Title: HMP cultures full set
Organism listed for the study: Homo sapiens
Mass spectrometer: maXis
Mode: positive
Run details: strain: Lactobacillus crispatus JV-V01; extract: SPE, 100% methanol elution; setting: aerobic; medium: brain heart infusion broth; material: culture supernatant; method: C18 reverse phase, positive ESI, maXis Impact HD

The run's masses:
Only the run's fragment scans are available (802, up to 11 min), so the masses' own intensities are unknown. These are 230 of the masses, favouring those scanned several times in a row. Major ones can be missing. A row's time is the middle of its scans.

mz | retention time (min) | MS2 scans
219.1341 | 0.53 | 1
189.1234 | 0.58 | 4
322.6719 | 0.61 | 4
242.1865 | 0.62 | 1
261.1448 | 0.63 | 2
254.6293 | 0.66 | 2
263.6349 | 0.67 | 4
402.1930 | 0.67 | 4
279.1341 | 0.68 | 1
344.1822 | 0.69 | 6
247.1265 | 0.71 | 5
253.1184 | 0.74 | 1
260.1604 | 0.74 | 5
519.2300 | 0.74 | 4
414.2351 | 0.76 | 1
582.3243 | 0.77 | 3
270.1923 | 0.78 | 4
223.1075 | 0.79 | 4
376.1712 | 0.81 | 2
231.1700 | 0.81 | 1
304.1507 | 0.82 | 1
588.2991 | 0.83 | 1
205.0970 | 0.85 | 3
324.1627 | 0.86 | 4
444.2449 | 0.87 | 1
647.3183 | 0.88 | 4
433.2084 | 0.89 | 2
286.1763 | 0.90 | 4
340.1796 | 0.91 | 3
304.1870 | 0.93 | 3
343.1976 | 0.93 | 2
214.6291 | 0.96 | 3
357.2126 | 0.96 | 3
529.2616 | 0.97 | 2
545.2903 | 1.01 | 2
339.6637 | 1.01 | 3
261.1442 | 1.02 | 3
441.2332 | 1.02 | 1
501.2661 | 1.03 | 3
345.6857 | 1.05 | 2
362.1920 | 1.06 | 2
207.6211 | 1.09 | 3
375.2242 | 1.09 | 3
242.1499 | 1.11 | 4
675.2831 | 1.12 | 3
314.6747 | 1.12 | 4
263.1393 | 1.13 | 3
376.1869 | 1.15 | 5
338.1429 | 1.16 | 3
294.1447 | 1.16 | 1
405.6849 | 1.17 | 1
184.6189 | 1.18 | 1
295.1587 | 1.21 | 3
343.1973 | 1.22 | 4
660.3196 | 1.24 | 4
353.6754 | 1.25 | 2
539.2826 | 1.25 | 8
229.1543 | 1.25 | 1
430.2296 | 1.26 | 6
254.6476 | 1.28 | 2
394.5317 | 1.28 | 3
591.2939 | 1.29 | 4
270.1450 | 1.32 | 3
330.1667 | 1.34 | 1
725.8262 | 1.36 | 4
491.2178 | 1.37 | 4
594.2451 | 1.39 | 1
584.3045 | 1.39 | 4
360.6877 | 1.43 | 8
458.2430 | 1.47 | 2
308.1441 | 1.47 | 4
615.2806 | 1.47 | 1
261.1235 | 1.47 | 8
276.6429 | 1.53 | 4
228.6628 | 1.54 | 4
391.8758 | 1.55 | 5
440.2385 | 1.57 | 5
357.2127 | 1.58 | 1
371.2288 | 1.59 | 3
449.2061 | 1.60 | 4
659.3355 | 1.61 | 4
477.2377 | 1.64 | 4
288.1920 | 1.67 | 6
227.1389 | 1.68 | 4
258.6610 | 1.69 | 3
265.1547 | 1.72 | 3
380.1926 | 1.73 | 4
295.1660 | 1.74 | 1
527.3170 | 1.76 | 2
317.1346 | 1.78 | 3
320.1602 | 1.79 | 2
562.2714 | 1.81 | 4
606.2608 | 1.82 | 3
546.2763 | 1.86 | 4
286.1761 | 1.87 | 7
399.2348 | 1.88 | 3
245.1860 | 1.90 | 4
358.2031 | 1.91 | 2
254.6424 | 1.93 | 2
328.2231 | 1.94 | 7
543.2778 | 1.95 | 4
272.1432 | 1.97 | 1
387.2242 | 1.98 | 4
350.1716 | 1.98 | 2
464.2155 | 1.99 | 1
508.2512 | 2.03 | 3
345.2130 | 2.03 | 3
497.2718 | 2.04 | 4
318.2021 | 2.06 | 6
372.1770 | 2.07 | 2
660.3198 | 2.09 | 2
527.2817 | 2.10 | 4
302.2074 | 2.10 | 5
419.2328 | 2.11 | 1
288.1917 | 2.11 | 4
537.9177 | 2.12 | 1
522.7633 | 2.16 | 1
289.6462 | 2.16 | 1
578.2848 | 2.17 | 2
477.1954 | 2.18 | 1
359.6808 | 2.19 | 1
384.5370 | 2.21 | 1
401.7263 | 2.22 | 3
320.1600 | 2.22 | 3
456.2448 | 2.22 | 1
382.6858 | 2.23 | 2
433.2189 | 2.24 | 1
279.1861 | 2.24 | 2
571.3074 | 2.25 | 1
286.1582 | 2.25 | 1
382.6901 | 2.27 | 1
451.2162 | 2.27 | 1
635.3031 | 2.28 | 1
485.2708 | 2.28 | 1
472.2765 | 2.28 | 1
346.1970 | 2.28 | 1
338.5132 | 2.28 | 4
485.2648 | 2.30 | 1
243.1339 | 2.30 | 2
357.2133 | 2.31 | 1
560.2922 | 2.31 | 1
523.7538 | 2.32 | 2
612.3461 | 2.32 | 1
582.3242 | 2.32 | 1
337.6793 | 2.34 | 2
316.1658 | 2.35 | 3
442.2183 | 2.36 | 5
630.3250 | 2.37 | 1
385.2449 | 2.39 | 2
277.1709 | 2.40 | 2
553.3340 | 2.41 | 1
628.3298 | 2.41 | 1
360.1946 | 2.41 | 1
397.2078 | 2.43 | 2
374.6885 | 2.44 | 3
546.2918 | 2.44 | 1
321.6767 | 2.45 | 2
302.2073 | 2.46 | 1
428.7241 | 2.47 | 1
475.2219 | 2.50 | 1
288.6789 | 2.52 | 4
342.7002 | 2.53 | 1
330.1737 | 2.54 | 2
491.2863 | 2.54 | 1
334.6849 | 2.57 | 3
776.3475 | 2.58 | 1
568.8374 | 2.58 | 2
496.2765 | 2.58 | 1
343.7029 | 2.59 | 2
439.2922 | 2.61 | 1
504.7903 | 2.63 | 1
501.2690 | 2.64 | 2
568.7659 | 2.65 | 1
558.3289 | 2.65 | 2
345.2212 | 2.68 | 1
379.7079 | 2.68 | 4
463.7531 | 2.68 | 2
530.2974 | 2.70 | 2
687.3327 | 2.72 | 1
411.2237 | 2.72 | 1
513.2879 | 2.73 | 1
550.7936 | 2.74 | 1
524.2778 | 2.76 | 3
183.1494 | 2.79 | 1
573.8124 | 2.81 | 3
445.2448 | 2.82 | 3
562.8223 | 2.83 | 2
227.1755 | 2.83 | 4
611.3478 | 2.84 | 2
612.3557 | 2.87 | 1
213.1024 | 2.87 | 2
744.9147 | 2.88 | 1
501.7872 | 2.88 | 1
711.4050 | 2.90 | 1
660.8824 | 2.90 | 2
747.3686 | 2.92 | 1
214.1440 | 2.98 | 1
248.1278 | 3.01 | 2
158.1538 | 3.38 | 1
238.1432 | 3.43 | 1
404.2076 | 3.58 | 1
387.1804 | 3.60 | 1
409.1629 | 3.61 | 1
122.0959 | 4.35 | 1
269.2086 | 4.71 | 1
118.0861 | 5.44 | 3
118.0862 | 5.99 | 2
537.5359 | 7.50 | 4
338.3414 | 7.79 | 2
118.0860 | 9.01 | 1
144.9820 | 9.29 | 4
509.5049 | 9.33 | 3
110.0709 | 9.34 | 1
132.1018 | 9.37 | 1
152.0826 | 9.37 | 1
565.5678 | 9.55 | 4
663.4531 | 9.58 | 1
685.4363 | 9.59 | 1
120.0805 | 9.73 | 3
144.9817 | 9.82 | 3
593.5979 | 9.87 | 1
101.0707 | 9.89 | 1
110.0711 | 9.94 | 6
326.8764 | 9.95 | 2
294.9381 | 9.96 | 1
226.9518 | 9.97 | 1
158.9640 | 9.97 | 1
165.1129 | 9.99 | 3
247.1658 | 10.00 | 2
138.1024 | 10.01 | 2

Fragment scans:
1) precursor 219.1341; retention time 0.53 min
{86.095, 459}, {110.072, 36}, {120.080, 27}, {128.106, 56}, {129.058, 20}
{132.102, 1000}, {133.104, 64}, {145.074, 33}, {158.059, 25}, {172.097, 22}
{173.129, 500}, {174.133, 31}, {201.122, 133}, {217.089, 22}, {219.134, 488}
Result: Level 3: C9H18N2O4 | [M+H]+ | Serylleucine or isomer | CC(C)CC(NC(=O)C(N)CO)C(=O)O. Class: Carboxylic acids and derivatives.
Fragment ions: m/z 219.134 precursor; m/z 201.122 C9H17N2O3+ (loss of H2O); m/z 173.129 C8H17N2O2+ (loss of CH2O2); m/z 132.102 C6H14NO2+ (loss of C3H5NO2); m/z 86.095 C5H12N+

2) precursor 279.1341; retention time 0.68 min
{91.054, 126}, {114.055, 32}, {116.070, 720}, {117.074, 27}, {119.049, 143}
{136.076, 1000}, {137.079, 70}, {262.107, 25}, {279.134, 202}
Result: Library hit: tyrosyl-proline; C14H18N2O4; [M+H]+; C1CCC(C(=O)O)N1C(=O)C(N)Cc1ccc(O)cc1. Belongs to Organic acids and derivatives > Carboxylic acids and derivatives.
Fragment ions: m/z 279.134 precursor; m/z 262.107 C14H16NO4+ (loss of NH3); m/z 136.076 C8H10NO+ tyrosine immonium; m/z 119.049 C8H7O+; m/z 116.070 C5H10NO2+ (piece *N1CCCC1C(=O)O); m/z 114.055 C5H8NO2+ (piece *N1CCCC1C(=O)O); m/z 91.054 C7H7+ benzyl/tropylium

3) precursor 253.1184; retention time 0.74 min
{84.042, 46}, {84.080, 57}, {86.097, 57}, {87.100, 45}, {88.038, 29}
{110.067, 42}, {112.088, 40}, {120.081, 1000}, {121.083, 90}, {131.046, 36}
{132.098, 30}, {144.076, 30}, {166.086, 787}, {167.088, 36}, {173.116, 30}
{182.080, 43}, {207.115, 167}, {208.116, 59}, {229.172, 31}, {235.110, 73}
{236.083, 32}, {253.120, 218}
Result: [M+H]+ of C12H16N2O4; a weak lead is Ser-phe, NC(CO)C(=O)NC(Cc1ccccc1)C(=O)O or something close to it. Likely class: Carboxylic acids and derivatives.
Fragment ions: m/z 182.080 C9H12NO3+ (loss of C3H5NO); m/z 166.086 C9H12NO2+ (loss of C3H5NO2); m/z 86.097 C5H12N+; m/z 84.080 C5H10N+

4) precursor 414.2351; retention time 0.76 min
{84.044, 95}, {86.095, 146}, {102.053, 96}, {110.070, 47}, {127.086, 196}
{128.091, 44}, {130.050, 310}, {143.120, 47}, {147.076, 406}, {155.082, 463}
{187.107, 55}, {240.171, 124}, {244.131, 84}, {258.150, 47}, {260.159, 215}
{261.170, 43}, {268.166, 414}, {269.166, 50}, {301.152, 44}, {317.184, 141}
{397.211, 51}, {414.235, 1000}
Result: [M+H]+ of C18H31N5O6; a weak lead is CC(C)CC(NC(=O)CNC(=O)C1CCCN1)C(=O)NC(CCC(N)=O)C(=O)O or something close to it. Likely class: Polypeptides.
Fragment ions: m/z 414.235 precursor; m/z 269.166 C17H21N2O+; m/z 268.166 C13H22N3O3+; m/z 260.159 C11H22N3O4+; m/z 258.150 C16H20NO2+; m/z 244.131 C15H18NO2+; m/z 240.171 C12H22N3O2+; m/z 187.107 C8H15N2O3+; m/z 155.082 C7H11N2O2+; m/z 147.076 C5H11N2O3+; m/z 130.050 C5H8NO3+; m/z 127.086 C6H11N2O+; m/z 110.070 C5H8N3+; m/z 84.044 C4H6NO+
Structure candidates for C18H31N5O6 [M+H]+, most likely first: CC(C)CC(NC(=O)CNC(=O)C1CCCN1)C(=O)NC(CCC(N)=O)C(=O)O 23%; CCC(C)C(NC(=O)CNC(=O)C1CCCN1)C(=O)NC(CCC(N)=O)C(=O)O (in silico) 4%; none of these 73%

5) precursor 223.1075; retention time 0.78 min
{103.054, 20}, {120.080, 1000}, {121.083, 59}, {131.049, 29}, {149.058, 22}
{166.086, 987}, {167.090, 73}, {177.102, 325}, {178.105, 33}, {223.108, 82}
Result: C11H14N2O3, seen as [M+H]+. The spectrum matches Glycyl-L-phenylalanine, NCC(=O)NC(Cc1ccccc1)C(=O)O (MSI level 2). Class: Carboxylic acids and derivatives.
Fragment ions: m/z 223.108 precursor; m/z 177.102 C10H13N2O+ (loss of CH2O2); m/z 166.086 C9H12NO2+ (piece *NC(Cc1ccccc1)C(=O)O); m/z 149.058 C9H9O2+ (piece *C(Cc1ccccc1)C(=O)O); m/z 131.049 C9H7O+ (loss of C2H8N2O2); m/z 103.054 C8H7+

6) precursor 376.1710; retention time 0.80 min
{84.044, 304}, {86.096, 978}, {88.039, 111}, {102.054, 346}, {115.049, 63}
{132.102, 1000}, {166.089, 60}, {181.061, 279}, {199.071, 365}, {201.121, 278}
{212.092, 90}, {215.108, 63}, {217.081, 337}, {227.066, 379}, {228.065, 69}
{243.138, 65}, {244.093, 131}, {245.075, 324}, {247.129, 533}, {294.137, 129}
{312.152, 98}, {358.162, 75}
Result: [M+H]+ of C15H25N3O8; a weak lead is Glu-Asp-Ile, CCC(C)C(NC(=O)C(CC(=O)O)NC(=O)C(N)CCC(=O)O)C(=O)O or something close to it. Likely class: Polypeptides.
Fragment ions: m/z 358.162 C15H24N3O7+ (loss of H2O); m/z 312.152 C14H22N3O5+ (loss of CH2O2 + H2O); m/z 247.129 C10H19N2O5+; m/z 245.075 C9H13N2O6+; m/z 228.065 C13H10NO3+; m/z 227.066 C9H11N2O5+; m/z 217.081 C8H13N2O5+; m/z 212.092 C10H14NO4+; m/z 201.121 C9H17N2O3+; m/z 199.071 C8H11N2O4+; m/z 181.061 C8H9N2O3+; m/z 132.102 C6H14NO2+; m/z 115.049 C4H7N2O2+; m/z 102.054 C4H8NO2+; m/z 88.039 C3H6NO2+; m/z 86.096 C5H12N+; m/z 84.044 C4H6NO+
Structure candidates for C15H25N3O8 [M+H]+, most likely first: Glu-Asp-Ile, CCC(C)C(NC(=O)C(CC(=O)O)NC(=O)C(N)CCC(=O)O)C(=O)O 28%; Glu-Asp-Leu, CC(C)CC(NC(=O)C(CC(=O)O)NC(=O)C(N)CCC(=O)O)C(=O)O 5%; none of these 67%

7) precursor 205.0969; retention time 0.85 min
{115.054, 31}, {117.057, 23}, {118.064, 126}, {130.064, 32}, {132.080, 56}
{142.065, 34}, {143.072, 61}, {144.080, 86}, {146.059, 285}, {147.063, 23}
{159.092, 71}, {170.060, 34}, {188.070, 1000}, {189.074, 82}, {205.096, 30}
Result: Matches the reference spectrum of Tryptophan. Formula C11H12N2O2, ion [M+H]+, structure C(c1c[nH]c2ccccc12)C(N)C(=O)O. The isomer O=C(O)CNCc1c[nH]c2ccccc12 fits about as well. Class: Indoles and derivatives.
Fragment ions: m/z 205.096 precursor; m/z 188.070 C11H10NO2+ (loss of NH3); m/z 170.060 C11H8NO+ (loss of H2O + NH3); m/z 159.092 C10H11N2+ (loss of CH2O2); m/z 146.059 C9H8NO+ (loss of C2H5NO); m/z 144.080 C10H10N+ (loss of CH3NO2); m/z 142.065 C10H8N+ (loss of CH5NO2); m/z 132.080 C9H10N+ (loss of C2H3NO2); m/z 130.064 C9H8N+ (loss of C2H5NO2); m/z 118.064 C8H8N+ (loss of C3H5NO2); m/z 115.054 C9H7+ (loss of C2H6N2O2)

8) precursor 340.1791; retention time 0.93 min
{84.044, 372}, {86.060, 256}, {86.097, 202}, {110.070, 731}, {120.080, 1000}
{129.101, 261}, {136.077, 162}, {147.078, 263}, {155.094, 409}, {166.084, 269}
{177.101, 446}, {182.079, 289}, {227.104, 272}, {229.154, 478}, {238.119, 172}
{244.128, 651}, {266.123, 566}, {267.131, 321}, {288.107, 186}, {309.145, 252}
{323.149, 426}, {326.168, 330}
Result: [M+H]+ of C18H21N5O2; a weak lead is Alogliptin, Cn1c(=O)cc(N2CCCC(N)C2)n(Cc2ccccc2C#N)c1=O or something close to it. A better scan would help confirm this.
Fragment ions: m/z 323.149 C18H19N4O2+ (loss of NH3); m/z 238.119 C14H14N4+•; m/z 182.079 C7H10N4O2+•; m/z 177.101 C10H13N2O+; m/z 166.084 C7H10N4O+•; m/z 147.078 C8H9N3+•; m/z 129.101 C6H13N2O+; m/z 110.070 C5H8N3+; m/z 86.097 C5H12N+; m/z 86.060 C4H8NO+; m/z 84.044 C4H6NO+
Structure candidates for C18H21N5O2 [M+H]+, most likely first: Alogliptin, Cn1c(=O)cc(N2CCCC(N)C2)n(Cc2ccccc2C#N)c1=O 36%; none of these 64%

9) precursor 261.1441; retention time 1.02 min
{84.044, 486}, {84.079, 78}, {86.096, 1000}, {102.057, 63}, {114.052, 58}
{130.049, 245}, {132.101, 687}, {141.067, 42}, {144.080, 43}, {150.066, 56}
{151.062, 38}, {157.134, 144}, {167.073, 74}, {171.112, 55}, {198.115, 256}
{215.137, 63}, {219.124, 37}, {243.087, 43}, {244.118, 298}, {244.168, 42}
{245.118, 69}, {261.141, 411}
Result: C11H20N2O5, [M+H]+: gamma-Glutamylleucine or an isomer (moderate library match). CC(C)CC(NC(=O)CCC(N)C(=O)O)C(=O)O. Belongs to Organic acids and derivatives / Carboxylic acids and derivatives.
Fragment ions: m/z 261.141 precursor; m/z 244.118 C11H18NO5+ (loss of NH3); m/z 132.101 C6H14NO2+; m/z 130.049 C5H8NO3+; m/z 86.096 C5H12N+; m/z 84.044 C4H6NO+

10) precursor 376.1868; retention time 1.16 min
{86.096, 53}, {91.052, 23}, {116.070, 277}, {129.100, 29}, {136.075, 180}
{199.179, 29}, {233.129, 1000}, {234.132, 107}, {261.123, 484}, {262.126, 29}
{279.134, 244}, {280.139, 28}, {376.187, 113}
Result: Likely Pro-Tyr-Pro, O=C(NC(Cc1ccc(O)cc1)C(=O)N1CCCC1C(=O)O)C1CCCN1 or a close isomer (C19H25N3O5, [M+H]+).
Fragment ions: m/z 376.187 precursor; m/z 279.134 C14H19N2O4+ (loss of C5H7NO); m/z 261.123 C14H17N2O3+; m/z 233.129 C13H17N2O2+; m/z 136.075 C8H10NO+; m/z 116.070 C5H10NO2+; m/z 86.096 C5H12N+

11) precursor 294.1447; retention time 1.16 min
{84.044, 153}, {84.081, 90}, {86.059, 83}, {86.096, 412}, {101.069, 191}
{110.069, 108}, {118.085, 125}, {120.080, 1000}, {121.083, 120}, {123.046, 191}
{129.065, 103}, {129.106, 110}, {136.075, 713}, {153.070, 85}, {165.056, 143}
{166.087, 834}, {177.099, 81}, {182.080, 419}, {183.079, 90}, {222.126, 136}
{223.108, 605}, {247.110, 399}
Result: [M+H]+ of C14H19N3O4; a weak lead is Ala-Gly-Phe, CC(N)C(=O)NCC(=O)NC(Cc1ccccc1)C(=O)O or something close to it.
Fragment ions: m/z 223.108 C11H15N2O3+ (loss of C3H5NO); m/z 182.080 C9H12NO3+; m/z 165.056 C12H7N+•; m/z 153.070 C12H9+; m/z 136.075 C8H10NO+; m/z 129.065 C5H9N2O2+; m/z 118.085 C5H12NO2+; m/z 86.096 C5H12N+; m/z 86.059 C4H8NO+; m/z 84.081 C5H10N+; m/z 84.044 C4H6NO+
Structure candidates for C14H19N3O4 [M+H]+, most likely first: Ala-Gly-Phe, CC(N)C(=O)NCC(=O)NC(Cc1ccccc1)C(=O)O 36%; none of these 64%

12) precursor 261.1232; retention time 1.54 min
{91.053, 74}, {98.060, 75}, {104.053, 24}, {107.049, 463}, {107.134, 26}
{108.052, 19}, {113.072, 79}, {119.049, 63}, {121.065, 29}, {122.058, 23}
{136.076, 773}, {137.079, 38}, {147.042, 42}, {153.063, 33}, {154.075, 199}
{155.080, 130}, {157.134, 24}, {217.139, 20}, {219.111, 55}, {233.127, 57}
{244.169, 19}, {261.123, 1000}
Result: [M+H]+ of C14H16N2O3. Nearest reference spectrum cyclo(tyrosyl-prolyl), O=C1C(Cc2ccc(O)cc2)N=C(O)C2CCCN12; the fit is partial, so an isomer is as likely. Compound class: Organic acids and derivatives / Carboxylic acids and derivatives.
Fragment ions: m/z 261.123 precursor; m/z 233.127 C13H17N2O2+ (loss of CO); m/z 155.080 C7H11N2O2+; m/z 136.076 C8H10NO+; m/z 119.049 C8H7O+; m/z 113.072 C5H9N2O+; m/z 107.049 C7H7O+; m/z 98.060 C5H8NO+; m/z 91.053 C7H7+

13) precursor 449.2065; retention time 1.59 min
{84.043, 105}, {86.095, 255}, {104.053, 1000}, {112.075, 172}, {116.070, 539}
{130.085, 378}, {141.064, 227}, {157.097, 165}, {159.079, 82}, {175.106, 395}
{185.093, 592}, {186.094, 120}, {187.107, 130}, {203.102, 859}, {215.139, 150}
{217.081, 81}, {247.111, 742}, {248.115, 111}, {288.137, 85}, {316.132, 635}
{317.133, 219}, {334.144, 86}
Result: Likely CSCCC(NC(=O)C(NC(=O)C(N)C(C)O)C(C)O)C(=O)N1CCCC1C(=O)O or a close isomer (C18H32N4O7S, [M+H]+). Likely class: Carboxylic acids and derivatives.
Fragment ions: m/z 316.132 C13H22N3O4S+; m/z 288.137 C12H22N3O3S+; m/z 247.111 C10H19N2O3S+; m/z 217.081 C8H13N2O5+; m/z 215.139 C10H19N2O3+; m/z 203.102 C8H15N2O4+; m/z 187.107 C8H15N2O3+; m/z 185.093 C8H13N2O3+; m/z 175.106 C7H15N2O3+; m/z 157.097 C7H13N2O2+; m/z 141.064 C6H9N2O2+; m/z 130.085 C6H12NO2+; m/z 116.070 C5H10NO2+; m/z 112.075 C6H10NO+; m/z 104.053 C4H10NS+

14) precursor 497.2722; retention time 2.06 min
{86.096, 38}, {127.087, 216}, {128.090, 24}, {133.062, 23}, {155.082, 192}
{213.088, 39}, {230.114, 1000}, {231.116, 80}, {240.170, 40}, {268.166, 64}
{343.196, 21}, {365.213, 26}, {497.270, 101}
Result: [M+H]+ of C22H36N6O7; a weak lead is CCC(C)C(NC(=O)C1CCCN1C(=O)CN)C(=O)N1CCCC1C(=O)NC(CC(N)=O)C(=O)O or something close to it. Likely class: Polypeptides.
Fragment ions: m/z 497.270 precursor; m/z 155.082 C7H11N2O2+; m/z 127.087 C6H11N2O+

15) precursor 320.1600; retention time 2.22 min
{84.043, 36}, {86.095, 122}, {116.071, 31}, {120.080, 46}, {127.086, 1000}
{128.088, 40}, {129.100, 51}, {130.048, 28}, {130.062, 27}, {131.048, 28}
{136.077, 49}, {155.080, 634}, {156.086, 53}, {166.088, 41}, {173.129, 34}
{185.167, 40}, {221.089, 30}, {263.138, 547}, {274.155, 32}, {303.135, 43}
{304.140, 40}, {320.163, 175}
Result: Likely Gly-Pro-Phe, NCC(=O)N1CCCC1C(=O)NC(Cc1ccccc1)C(=O)O or a close isomer (C16H21N3O4, [M+H]+). Likely class: Polypeptides.
Fragment ions: m/z 303.135 C16H19N2O4+ (loss of NH3); m/z 263.138 C14H19N2O3+ (loss of C2H3NO); m/z 155.080 C7H11N2O2+; m/z 127.086 C6H11N2O+; m/z 86.095 C5H12N+

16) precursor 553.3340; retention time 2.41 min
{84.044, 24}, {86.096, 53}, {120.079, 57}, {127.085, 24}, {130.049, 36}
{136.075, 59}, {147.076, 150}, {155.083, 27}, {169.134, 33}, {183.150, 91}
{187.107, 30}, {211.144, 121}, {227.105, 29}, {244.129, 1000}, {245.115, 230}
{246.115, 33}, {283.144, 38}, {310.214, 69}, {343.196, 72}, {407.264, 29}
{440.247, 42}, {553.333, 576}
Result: [M+H]+ of C26H44N6O7; a weak lead is CC(C)CC(N)C(=O)N1CCCC1C(=O)NC(C(=O)N1CCCC1C(=O)NC(CCC(N)=O)C(=O)O)C(C)C or something close to it.
Fragment ions: m/z 553.333 precursor; m/z 440.247 C20H34N5O6+; m/z 343.196 C15H27N4O5+; m/z 310.214 C21H28NO+; m/z 244.129 C10H18N3O4+; m/z 211.144 C11H19N2O2+; m/z 147.076 C5H11N2O3+; m/z 136.075 C8H10NO+; m/z 86.096 C5H12N+

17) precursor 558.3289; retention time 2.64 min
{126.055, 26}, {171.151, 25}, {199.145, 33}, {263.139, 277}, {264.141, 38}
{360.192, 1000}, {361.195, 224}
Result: Likely CC(C)C(N)C(=O)NC(C(=O)N1CCCC1C(=O)N1CCCC1C(=O)NC(Cc1ccccc1)C(=O)O)C(C)C or a close isomer (C29H43N5O6, [M+H]+). Likely class: Polypeptides.
Fragment ions: m/z 360.192 C19H26N3O4+; m/z 263.139 C14H19N2O3+

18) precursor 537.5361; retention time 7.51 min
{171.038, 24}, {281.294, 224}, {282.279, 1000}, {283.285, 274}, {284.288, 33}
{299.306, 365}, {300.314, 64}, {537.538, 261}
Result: [M+H]+ of C34H68N2O2; a weak lead is N-[2-(hexadecanoylamino)ethyl]hexadecanamide, CCCCCCCCCCCCCCCC(=O)NCCNC(=O)CCCCCCCCCCCCCCC or something close to it. Likely class: Fatty Acyls.
Fragment ions: m/z 537.538 precursor; m/z 299.306 C18H39N2O+; m/z 282.279 C18H36NO+; m/z 281.294 C18H37N2+

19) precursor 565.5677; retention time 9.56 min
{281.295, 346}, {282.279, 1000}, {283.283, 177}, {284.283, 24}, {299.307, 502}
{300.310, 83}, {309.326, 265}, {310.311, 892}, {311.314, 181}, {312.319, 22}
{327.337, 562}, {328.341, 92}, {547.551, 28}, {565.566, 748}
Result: Likely N-[2-(hexadecanoylamino)ethyl]octadecanamide, CCCCCCCCCCCCCCCCCC(=O)NCCNC(=O)CCCCCCCCCCCCCCC or a close isomer (C36H72N2O2, [M+H]+). Likely class: Fatty Acyls.
Fragment ions: m/z 565.566 precursor; m/z 327.337 C20H43N2O+; m/z 310.311 C20H40NO+; m/z 309.326 C20H41N2+; m/z 282.279 C18H36NO+; m/z 281.295 C18H37N2+

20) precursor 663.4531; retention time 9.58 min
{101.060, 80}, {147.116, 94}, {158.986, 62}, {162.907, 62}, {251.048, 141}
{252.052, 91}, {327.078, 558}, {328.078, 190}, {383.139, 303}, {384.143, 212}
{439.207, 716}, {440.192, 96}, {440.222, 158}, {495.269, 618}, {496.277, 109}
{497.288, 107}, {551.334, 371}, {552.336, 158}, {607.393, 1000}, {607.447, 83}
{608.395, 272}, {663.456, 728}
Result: [M+H]+ of C42H63O4P, probably Tris(2,4-di-tert-butylphenyl)phosphate, CC(C)(C)c1ccc(OP(=O)(Oc2ccc(C(C)(C)C)cc2C(C)(C)C)Oc2ccc(C(C)(C)C)cc2C(C)(C)C)c(C(C)(C)C)c1.

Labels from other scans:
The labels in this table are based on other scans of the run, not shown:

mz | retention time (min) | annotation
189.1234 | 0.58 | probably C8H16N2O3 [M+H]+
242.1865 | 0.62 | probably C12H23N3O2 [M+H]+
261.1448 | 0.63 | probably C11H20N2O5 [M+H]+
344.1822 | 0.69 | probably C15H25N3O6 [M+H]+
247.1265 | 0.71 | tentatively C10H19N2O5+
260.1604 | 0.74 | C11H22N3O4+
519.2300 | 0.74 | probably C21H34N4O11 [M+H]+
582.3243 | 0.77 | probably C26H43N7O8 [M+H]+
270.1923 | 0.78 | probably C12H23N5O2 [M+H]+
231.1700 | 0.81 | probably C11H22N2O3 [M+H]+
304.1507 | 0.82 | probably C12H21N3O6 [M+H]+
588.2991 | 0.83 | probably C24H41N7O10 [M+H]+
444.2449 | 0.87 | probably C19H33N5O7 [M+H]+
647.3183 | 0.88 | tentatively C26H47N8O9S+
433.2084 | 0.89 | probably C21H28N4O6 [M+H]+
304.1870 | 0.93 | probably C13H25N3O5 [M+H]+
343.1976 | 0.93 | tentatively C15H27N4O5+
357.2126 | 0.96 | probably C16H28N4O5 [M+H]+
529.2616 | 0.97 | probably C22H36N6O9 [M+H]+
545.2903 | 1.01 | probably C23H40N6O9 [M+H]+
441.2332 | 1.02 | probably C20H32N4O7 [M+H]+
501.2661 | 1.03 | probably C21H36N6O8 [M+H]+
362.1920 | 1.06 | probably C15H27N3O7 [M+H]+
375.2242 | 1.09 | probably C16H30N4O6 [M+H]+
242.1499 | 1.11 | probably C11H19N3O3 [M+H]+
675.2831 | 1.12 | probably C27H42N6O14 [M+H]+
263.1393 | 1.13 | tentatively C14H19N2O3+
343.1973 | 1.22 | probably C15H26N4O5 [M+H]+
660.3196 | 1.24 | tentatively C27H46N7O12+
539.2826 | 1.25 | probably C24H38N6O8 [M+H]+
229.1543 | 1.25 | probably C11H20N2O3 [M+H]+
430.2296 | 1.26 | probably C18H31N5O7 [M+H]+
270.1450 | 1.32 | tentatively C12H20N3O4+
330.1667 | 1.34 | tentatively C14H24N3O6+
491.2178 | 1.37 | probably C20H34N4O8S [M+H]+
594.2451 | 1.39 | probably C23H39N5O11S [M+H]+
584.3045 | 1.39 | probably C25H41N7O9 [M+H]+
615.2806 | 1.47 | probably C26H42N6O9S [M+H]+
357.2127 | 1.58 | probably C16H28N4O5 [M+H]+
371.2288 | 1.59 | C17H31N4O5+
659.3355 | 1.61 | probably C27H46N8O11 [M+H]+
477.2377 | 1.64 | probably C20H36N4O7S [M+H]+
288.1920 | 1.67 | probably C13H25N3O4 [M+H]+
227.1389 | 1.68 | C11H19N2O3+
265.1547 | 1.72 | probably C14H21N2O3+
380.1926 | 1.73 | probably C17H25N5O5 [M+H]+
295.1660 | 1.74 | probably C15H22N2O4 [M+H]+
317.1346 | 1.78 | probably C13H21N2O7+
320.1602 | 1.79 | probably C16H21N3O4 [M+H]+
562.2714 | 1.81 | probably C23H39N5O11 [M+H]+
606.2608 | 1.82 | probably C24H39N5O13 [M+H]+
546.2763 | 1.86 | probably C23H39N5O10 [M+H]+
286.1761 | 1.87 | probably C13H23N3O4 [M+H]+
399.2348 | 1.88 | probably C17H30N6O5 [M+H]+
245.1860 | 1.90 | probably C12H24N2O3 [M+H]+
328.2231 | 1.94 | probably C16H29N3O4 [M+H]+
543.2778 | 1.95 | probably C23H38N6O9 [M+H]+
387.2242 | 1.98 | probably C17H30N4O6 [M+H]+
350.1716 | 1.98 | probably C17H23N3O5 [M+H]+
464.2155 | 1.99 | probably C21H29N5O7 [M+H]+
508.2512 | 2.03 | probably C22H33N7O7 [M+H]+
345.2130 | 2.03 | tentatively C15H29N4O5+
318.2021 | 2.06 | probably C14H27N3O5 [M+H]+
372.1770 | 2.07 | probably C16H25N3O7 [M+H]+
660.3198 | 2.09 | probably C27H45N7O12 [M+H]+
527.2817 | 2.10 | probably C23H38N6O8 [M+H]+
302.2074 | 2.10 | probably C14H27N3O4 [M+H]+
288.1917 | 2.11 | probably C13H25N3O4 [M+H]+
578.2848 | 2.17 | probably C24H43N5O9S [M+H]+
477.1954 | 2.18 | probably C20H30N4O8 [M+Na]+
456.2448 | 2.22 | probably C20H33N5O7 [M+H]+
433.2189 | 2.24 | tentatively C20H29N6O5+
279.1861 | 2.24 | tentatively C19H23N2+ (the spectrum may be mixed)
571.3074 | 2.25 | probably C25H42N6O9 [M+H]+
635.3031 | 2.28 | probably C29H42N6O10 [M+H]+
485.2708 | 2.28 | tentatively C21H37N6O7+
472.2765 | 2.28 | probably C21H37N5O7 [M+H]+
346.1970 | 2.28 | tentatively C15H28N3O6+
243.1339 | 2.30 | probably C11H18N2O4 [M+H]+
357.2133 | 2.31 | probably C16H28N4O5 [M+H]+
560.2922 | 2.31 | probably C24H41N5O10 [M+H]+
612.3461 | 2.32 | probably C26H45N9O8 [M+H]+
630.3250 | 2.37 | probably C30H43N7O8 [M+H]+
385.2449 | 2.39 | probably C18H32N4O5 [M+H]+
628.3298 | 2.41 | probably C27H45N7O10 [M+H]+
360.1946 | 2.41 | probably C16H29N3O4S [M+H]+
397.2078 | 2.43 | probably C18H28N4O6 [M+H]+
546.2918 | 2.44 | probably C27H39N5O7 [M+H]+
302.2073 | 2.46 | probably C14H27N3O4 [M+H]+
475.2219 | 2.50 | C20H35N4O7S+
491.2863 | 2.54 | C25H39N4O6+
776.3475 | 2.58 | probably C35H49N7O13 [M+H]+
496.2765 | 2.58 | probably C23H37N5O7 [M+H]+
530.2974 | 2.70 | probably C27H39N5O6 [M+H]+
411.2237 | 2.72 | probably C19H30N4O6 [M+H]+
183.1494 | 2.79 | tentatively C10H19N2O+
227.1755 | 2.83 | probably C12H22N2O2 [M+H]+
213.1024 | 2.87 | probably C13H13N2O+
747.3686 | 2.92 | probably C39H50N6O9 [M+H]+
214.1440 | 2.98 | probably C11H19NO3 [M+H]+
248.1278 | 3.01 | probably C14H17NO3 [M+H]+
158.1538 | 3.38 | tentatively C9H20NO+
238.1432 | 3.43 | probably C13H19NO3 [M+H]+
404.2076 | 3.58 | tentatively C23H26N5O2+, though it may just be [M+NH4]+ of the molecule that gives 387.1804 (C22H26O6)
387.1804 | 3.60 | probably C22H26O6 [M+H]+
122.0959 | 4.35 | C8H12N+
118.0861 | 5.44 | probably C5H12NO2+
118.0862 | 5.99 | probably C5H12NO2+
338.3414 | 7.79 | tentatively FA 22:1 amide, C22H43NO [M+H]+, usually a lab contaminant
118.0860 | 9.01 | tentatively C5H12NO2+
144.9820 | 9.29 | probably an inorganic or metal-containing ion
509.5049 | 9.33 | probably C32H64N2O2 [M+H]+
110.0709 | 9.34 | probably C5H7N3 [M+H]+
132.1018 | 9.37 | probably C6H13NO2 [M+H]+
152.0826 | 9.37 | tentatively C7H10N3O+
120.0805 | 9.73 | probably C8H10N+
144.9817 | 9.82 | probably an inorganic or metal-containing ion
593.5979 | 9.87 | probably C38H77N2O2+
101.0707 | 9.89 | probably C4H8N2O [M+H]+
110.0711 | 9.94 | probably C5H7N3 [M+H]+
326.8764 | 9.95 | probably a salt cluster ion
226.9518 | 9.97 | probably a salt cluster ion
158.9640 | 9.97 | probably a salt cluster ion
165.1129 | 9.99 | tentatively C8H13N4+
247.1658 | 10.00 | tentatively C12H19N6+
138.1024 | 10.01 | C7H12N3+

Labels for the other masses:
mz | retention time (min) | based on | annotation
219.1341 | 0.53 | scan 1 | tentatively Serylleucine or an isomer, C9H18N2O4 [M+H]+
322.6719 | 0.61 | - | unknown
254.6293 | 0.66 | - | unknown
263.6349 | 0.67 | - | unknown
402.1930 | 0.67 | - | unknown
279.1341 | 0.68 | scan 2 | putatively tyrosyl-proline, C14H18N2O4 [M+H]+
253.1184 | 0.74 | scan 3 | tentatively Ser-phe or an isomer, C12H16N2O4 [M+H]+
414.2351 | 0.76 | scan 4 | tentatively CC(C)CC(NC(=O)CNC(=O)C1CCCN1)C(=O)NC(CCC(N)=O)C(=O)O or an isomer, C18H31N5O6 [M+H]+
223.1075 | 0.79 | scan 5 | putatively Glycyl-L-phenylalanine, C11H14N2O3 [M+H]+
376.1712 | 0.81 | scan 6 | tentatively Glu-Asp-Ile or an isomer, C15H25N3O8 [M+H]+
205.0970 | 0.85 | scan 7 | putatively Tryptophan or an isomer, C11H12N2O2 [M+H]+
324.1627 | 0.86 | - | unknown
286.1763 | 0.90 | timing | probably [M+H-H2O]+ of the molecule that gives 304.1870 (C13H25N3O5)
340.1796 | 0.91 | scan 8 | tentatively Alogliptin or an isomer, C18H21N5O2 [M+H]+
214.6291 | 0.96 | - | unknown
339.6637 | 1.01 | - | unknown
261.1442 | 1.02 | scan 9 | tentatively gamma-Glutamylleucine or an isomer, C11H20N2O5 [M+H]+
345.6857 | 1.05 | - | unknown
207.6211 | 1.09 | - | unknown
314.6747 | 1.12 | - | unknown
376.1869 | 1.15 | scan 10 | likely Pro-Tyr-Pro or an isomer, C19H25N3O5 [M+H]+
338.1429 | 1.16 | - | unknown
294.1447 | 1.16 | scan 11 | tentatively Ala-Gly-Phe or an isomer, C14H19N3O4 [M+H]+
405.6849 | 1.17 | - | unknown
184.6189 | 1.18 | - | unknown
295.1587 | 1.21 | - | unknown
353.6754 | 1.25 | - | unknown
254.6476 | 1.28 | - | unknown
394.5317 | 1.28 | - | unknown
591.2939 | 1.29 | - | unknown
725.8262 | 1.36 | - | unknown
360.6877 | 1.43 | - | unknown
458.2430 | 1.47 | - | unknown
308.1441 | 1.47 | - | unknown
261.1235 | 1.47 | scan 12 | tentatively cyclo(tyrosyl-prolyl) or an isomer, C14H16N2O3 [M+H]+
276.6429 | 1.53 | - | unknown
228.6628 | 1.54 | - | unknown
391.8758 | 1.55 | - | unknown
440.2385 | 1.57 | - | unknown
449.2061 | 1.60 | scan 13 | likely CSCCC(NC(=O)C(NC(=O)C(N)C(C)O)C(C)O)C(=O)N1CCCC1C(=O)O or an isomer, C18H32N4O7S [M+H]+
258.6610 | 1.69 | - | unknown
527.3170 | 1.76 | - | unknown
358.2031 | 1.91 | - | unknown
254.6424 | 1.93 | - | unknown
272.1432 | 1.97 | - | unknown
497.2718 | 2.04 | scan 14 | tentatively CCC(C)C(NC(=O)C1CCCN1C(=O)CN)C(=O)N1CCCC1C(=O)NC(CC(N)=O)C(=O)O or an isomer, C22H36N6O7 [M+H]+
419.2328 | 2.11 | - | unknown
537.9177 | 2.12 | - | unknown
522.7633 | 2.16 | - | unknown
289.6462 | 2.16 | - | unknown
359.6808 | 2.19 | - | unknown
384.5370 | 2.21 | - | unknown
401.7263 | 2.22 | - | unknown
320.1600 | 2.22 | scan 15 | likely Gly-Pro-Phe or an isomer, C16H21N3O4 [M+H]+
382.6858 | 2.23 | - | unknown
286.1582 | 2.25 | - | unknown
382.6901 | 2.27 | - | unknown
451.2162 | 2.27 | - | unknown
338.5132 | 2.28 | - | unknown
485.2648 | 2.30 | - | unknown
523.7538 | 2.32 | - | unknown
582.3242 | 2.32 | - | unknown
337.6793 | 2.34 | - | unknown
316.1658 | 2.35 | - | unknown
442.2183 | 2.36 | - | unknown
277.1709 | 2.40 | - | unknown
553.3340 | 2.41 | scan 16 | tentatively CC(C)CC(N)C(=O)N1CCCC1C(=O)NC(C(=O)N1CCCC1C(=O)NC(CCC(N)=O)C(=O)O)C(C)C or an isomer, C26H44N6O7 [M+H]+
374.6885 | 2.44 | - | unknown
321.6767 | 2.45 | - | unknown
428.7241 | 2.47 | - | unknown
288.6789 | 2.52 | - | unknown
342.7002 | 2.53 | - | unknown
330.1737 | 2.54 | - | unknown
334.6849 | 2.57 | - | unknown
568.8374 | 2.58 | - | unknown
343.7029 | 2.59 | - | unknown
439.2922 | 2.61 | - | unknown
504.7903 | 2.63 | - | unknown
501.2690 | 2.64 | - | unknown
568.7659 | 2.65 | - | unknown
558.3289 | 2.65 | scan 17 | likely CC(C)C(N)C(=O)NC(C(=O)N1CCCC1C(=O)N1CCCC1C(=O)NC(Cc1ccccc1)C(=O)O)C(C)C or an isomer, C29H43N5O6 [M+H]+
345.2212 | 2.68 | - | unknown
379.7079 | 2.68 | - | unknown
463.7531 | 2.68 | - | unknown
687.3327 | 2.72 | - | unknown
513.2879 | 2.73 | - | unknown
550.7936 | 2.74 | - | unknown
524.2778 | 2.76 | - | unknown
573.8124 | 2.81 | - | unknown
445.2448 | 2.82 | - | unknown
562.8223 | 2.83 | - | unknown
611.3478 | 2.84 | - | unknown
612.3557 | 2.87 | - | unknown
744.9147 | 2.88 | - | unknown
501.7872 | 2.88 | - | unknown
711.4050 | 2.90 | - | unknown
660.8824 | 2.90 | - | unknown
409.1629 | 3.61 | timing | probably [M+Na]+ of the molecule that gives 387.1804 (C22H26O6)
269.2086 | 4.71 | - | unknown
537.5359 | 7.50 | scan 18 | tentatively N-[2-(hexadecanoylamino)ethyl]hexadecanamide or an isomer, C34H68N2O2 [M+H]+, usually a lab contaminant
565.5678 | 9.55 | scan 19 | likely N-[2-(hexadecanoylamino)ethyl]octadecanamide or an isomer, C36H72N2O2 [M+H]+, usually a lab contaminant
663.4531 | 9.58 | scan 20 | likely Tris(2,4-di-tert-butylphenyl)phosphate, C42H63O4P [M+H]+, usually a lab contaminant
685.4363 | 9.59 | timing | probably [M+Na]+ of the molecule that gives 663.4531 (likely Tris(2,4-di-tert-butylphenyl)phosphate), usually a lab contaminant
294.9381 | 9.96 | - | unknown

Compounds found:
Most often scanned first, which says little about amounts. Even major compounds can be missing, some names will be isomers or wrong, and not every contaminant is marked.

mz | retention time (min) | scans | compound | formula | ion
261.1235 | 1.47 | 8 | tentatively cyclo(tyrosyl-prolyl) or an isomer | C14H16N2O3 | [M+H]+
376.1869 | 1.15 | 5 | likely Pro-Tyr-Pro or an isomer | C19H25N3O5 | [M+H]+
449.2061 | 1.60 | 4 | likely CSCCC(NC(=O)C(NC(=O)C(N)C(C)O)C(C)O)C(=O)N1CCCC1C(=O)O or an isomer | C18H32N4O7S | [M+H]+
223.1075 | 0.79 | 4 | putatively Glycyl-L-phenylalanine | C11H14N2O3 | [M+H]+
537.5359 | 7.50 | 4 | tentatively N-[2-(hexadecanoylamino)ethyl]hexadecanamide or an isomer, usually a lab contaminant | C34H68N2O2 | [M+H]+
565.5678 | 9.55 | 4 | likely N-[2-(hexadecanoylamino)ethyl]octadecanamide or an isomer, usually a lab contaminant | C36H72N2O2 | [M+H]+
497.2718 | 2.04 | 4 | tentatively CCC(C)C(NC(=O)C1CCCN1C(=O)CN)C(=O)N1CCCC1C(=O)NC(CC(N)=O)C(=O)O or an isomer | C22H36N6O7 | [M+H]+
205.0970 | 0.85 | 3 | putatively Tryptophan or an isomer | C11H12N2O2 | [M+H]+
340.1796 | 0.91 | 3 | tentatively Alogliptin or an isomer | C18H21N5O2 | [M+H]+
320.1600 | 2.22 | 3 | likely Gly-Pro-Phe or an isomer | C16H21N3O4 | [M+H]+
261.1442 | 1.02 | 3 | tentatively gamma-Glutamylleucine or an isomer | C11H20N2O5 | [M+H]+
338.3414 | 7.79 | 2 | tentatively FA 22:1 amide, usually a lab contaminant | C22H43NO | [M+H]+
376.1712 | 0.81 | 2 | tentatively Glu-Asp-Ile or an isomer | C15H25N3O8 | [M+H]+
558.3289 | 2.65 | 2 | likely CC(C)C(N)C(=O)NC(C(=O)N1CCCC1C(=O)N1CCCC1C(=O)NC(Cc1ccccc1)C(=O)O)C(C)C or an isomer | C29H43N5O6 | [M+H]+
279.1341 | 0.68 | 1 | putatively tyrosyl-proline | C14H18N2O4 | [M+H]+
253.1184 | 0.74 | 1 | tentatively Ser-phe or an isomer | C12H16N2O4 | [M+H]+
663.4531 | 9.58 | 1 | likely Tris(2,4-di-tert-butylphenyl)phosphate, usually a lab contaminant | C42H63O4P | [M+H]+
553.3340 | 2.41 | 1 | tentatively CC(C)CC(N)C(=O)N1CCCC1C(=O)NC(C(=O)N1CCCC1C(=O)NC(CCC(N)=O)C(=O)O)C(C)C or an isomer | C26H44N6O7 | [M+H]+
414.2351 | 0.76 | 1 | tentatively CC(C)CC(NC(=O)CNC(=O)C1CCCN1)C(=O)NC(CCC(N)=O)C(=O)O or an isomer | C18H31N5O6 | [M+H]+
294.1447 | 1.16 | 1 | tentatively Ala-Gly-Phe or an isomer | C14H19N3O4 | [M+H]+
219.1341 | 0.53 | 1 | tentatively Serylleucine or an isomer | C9H18N2O4 | [M+H]+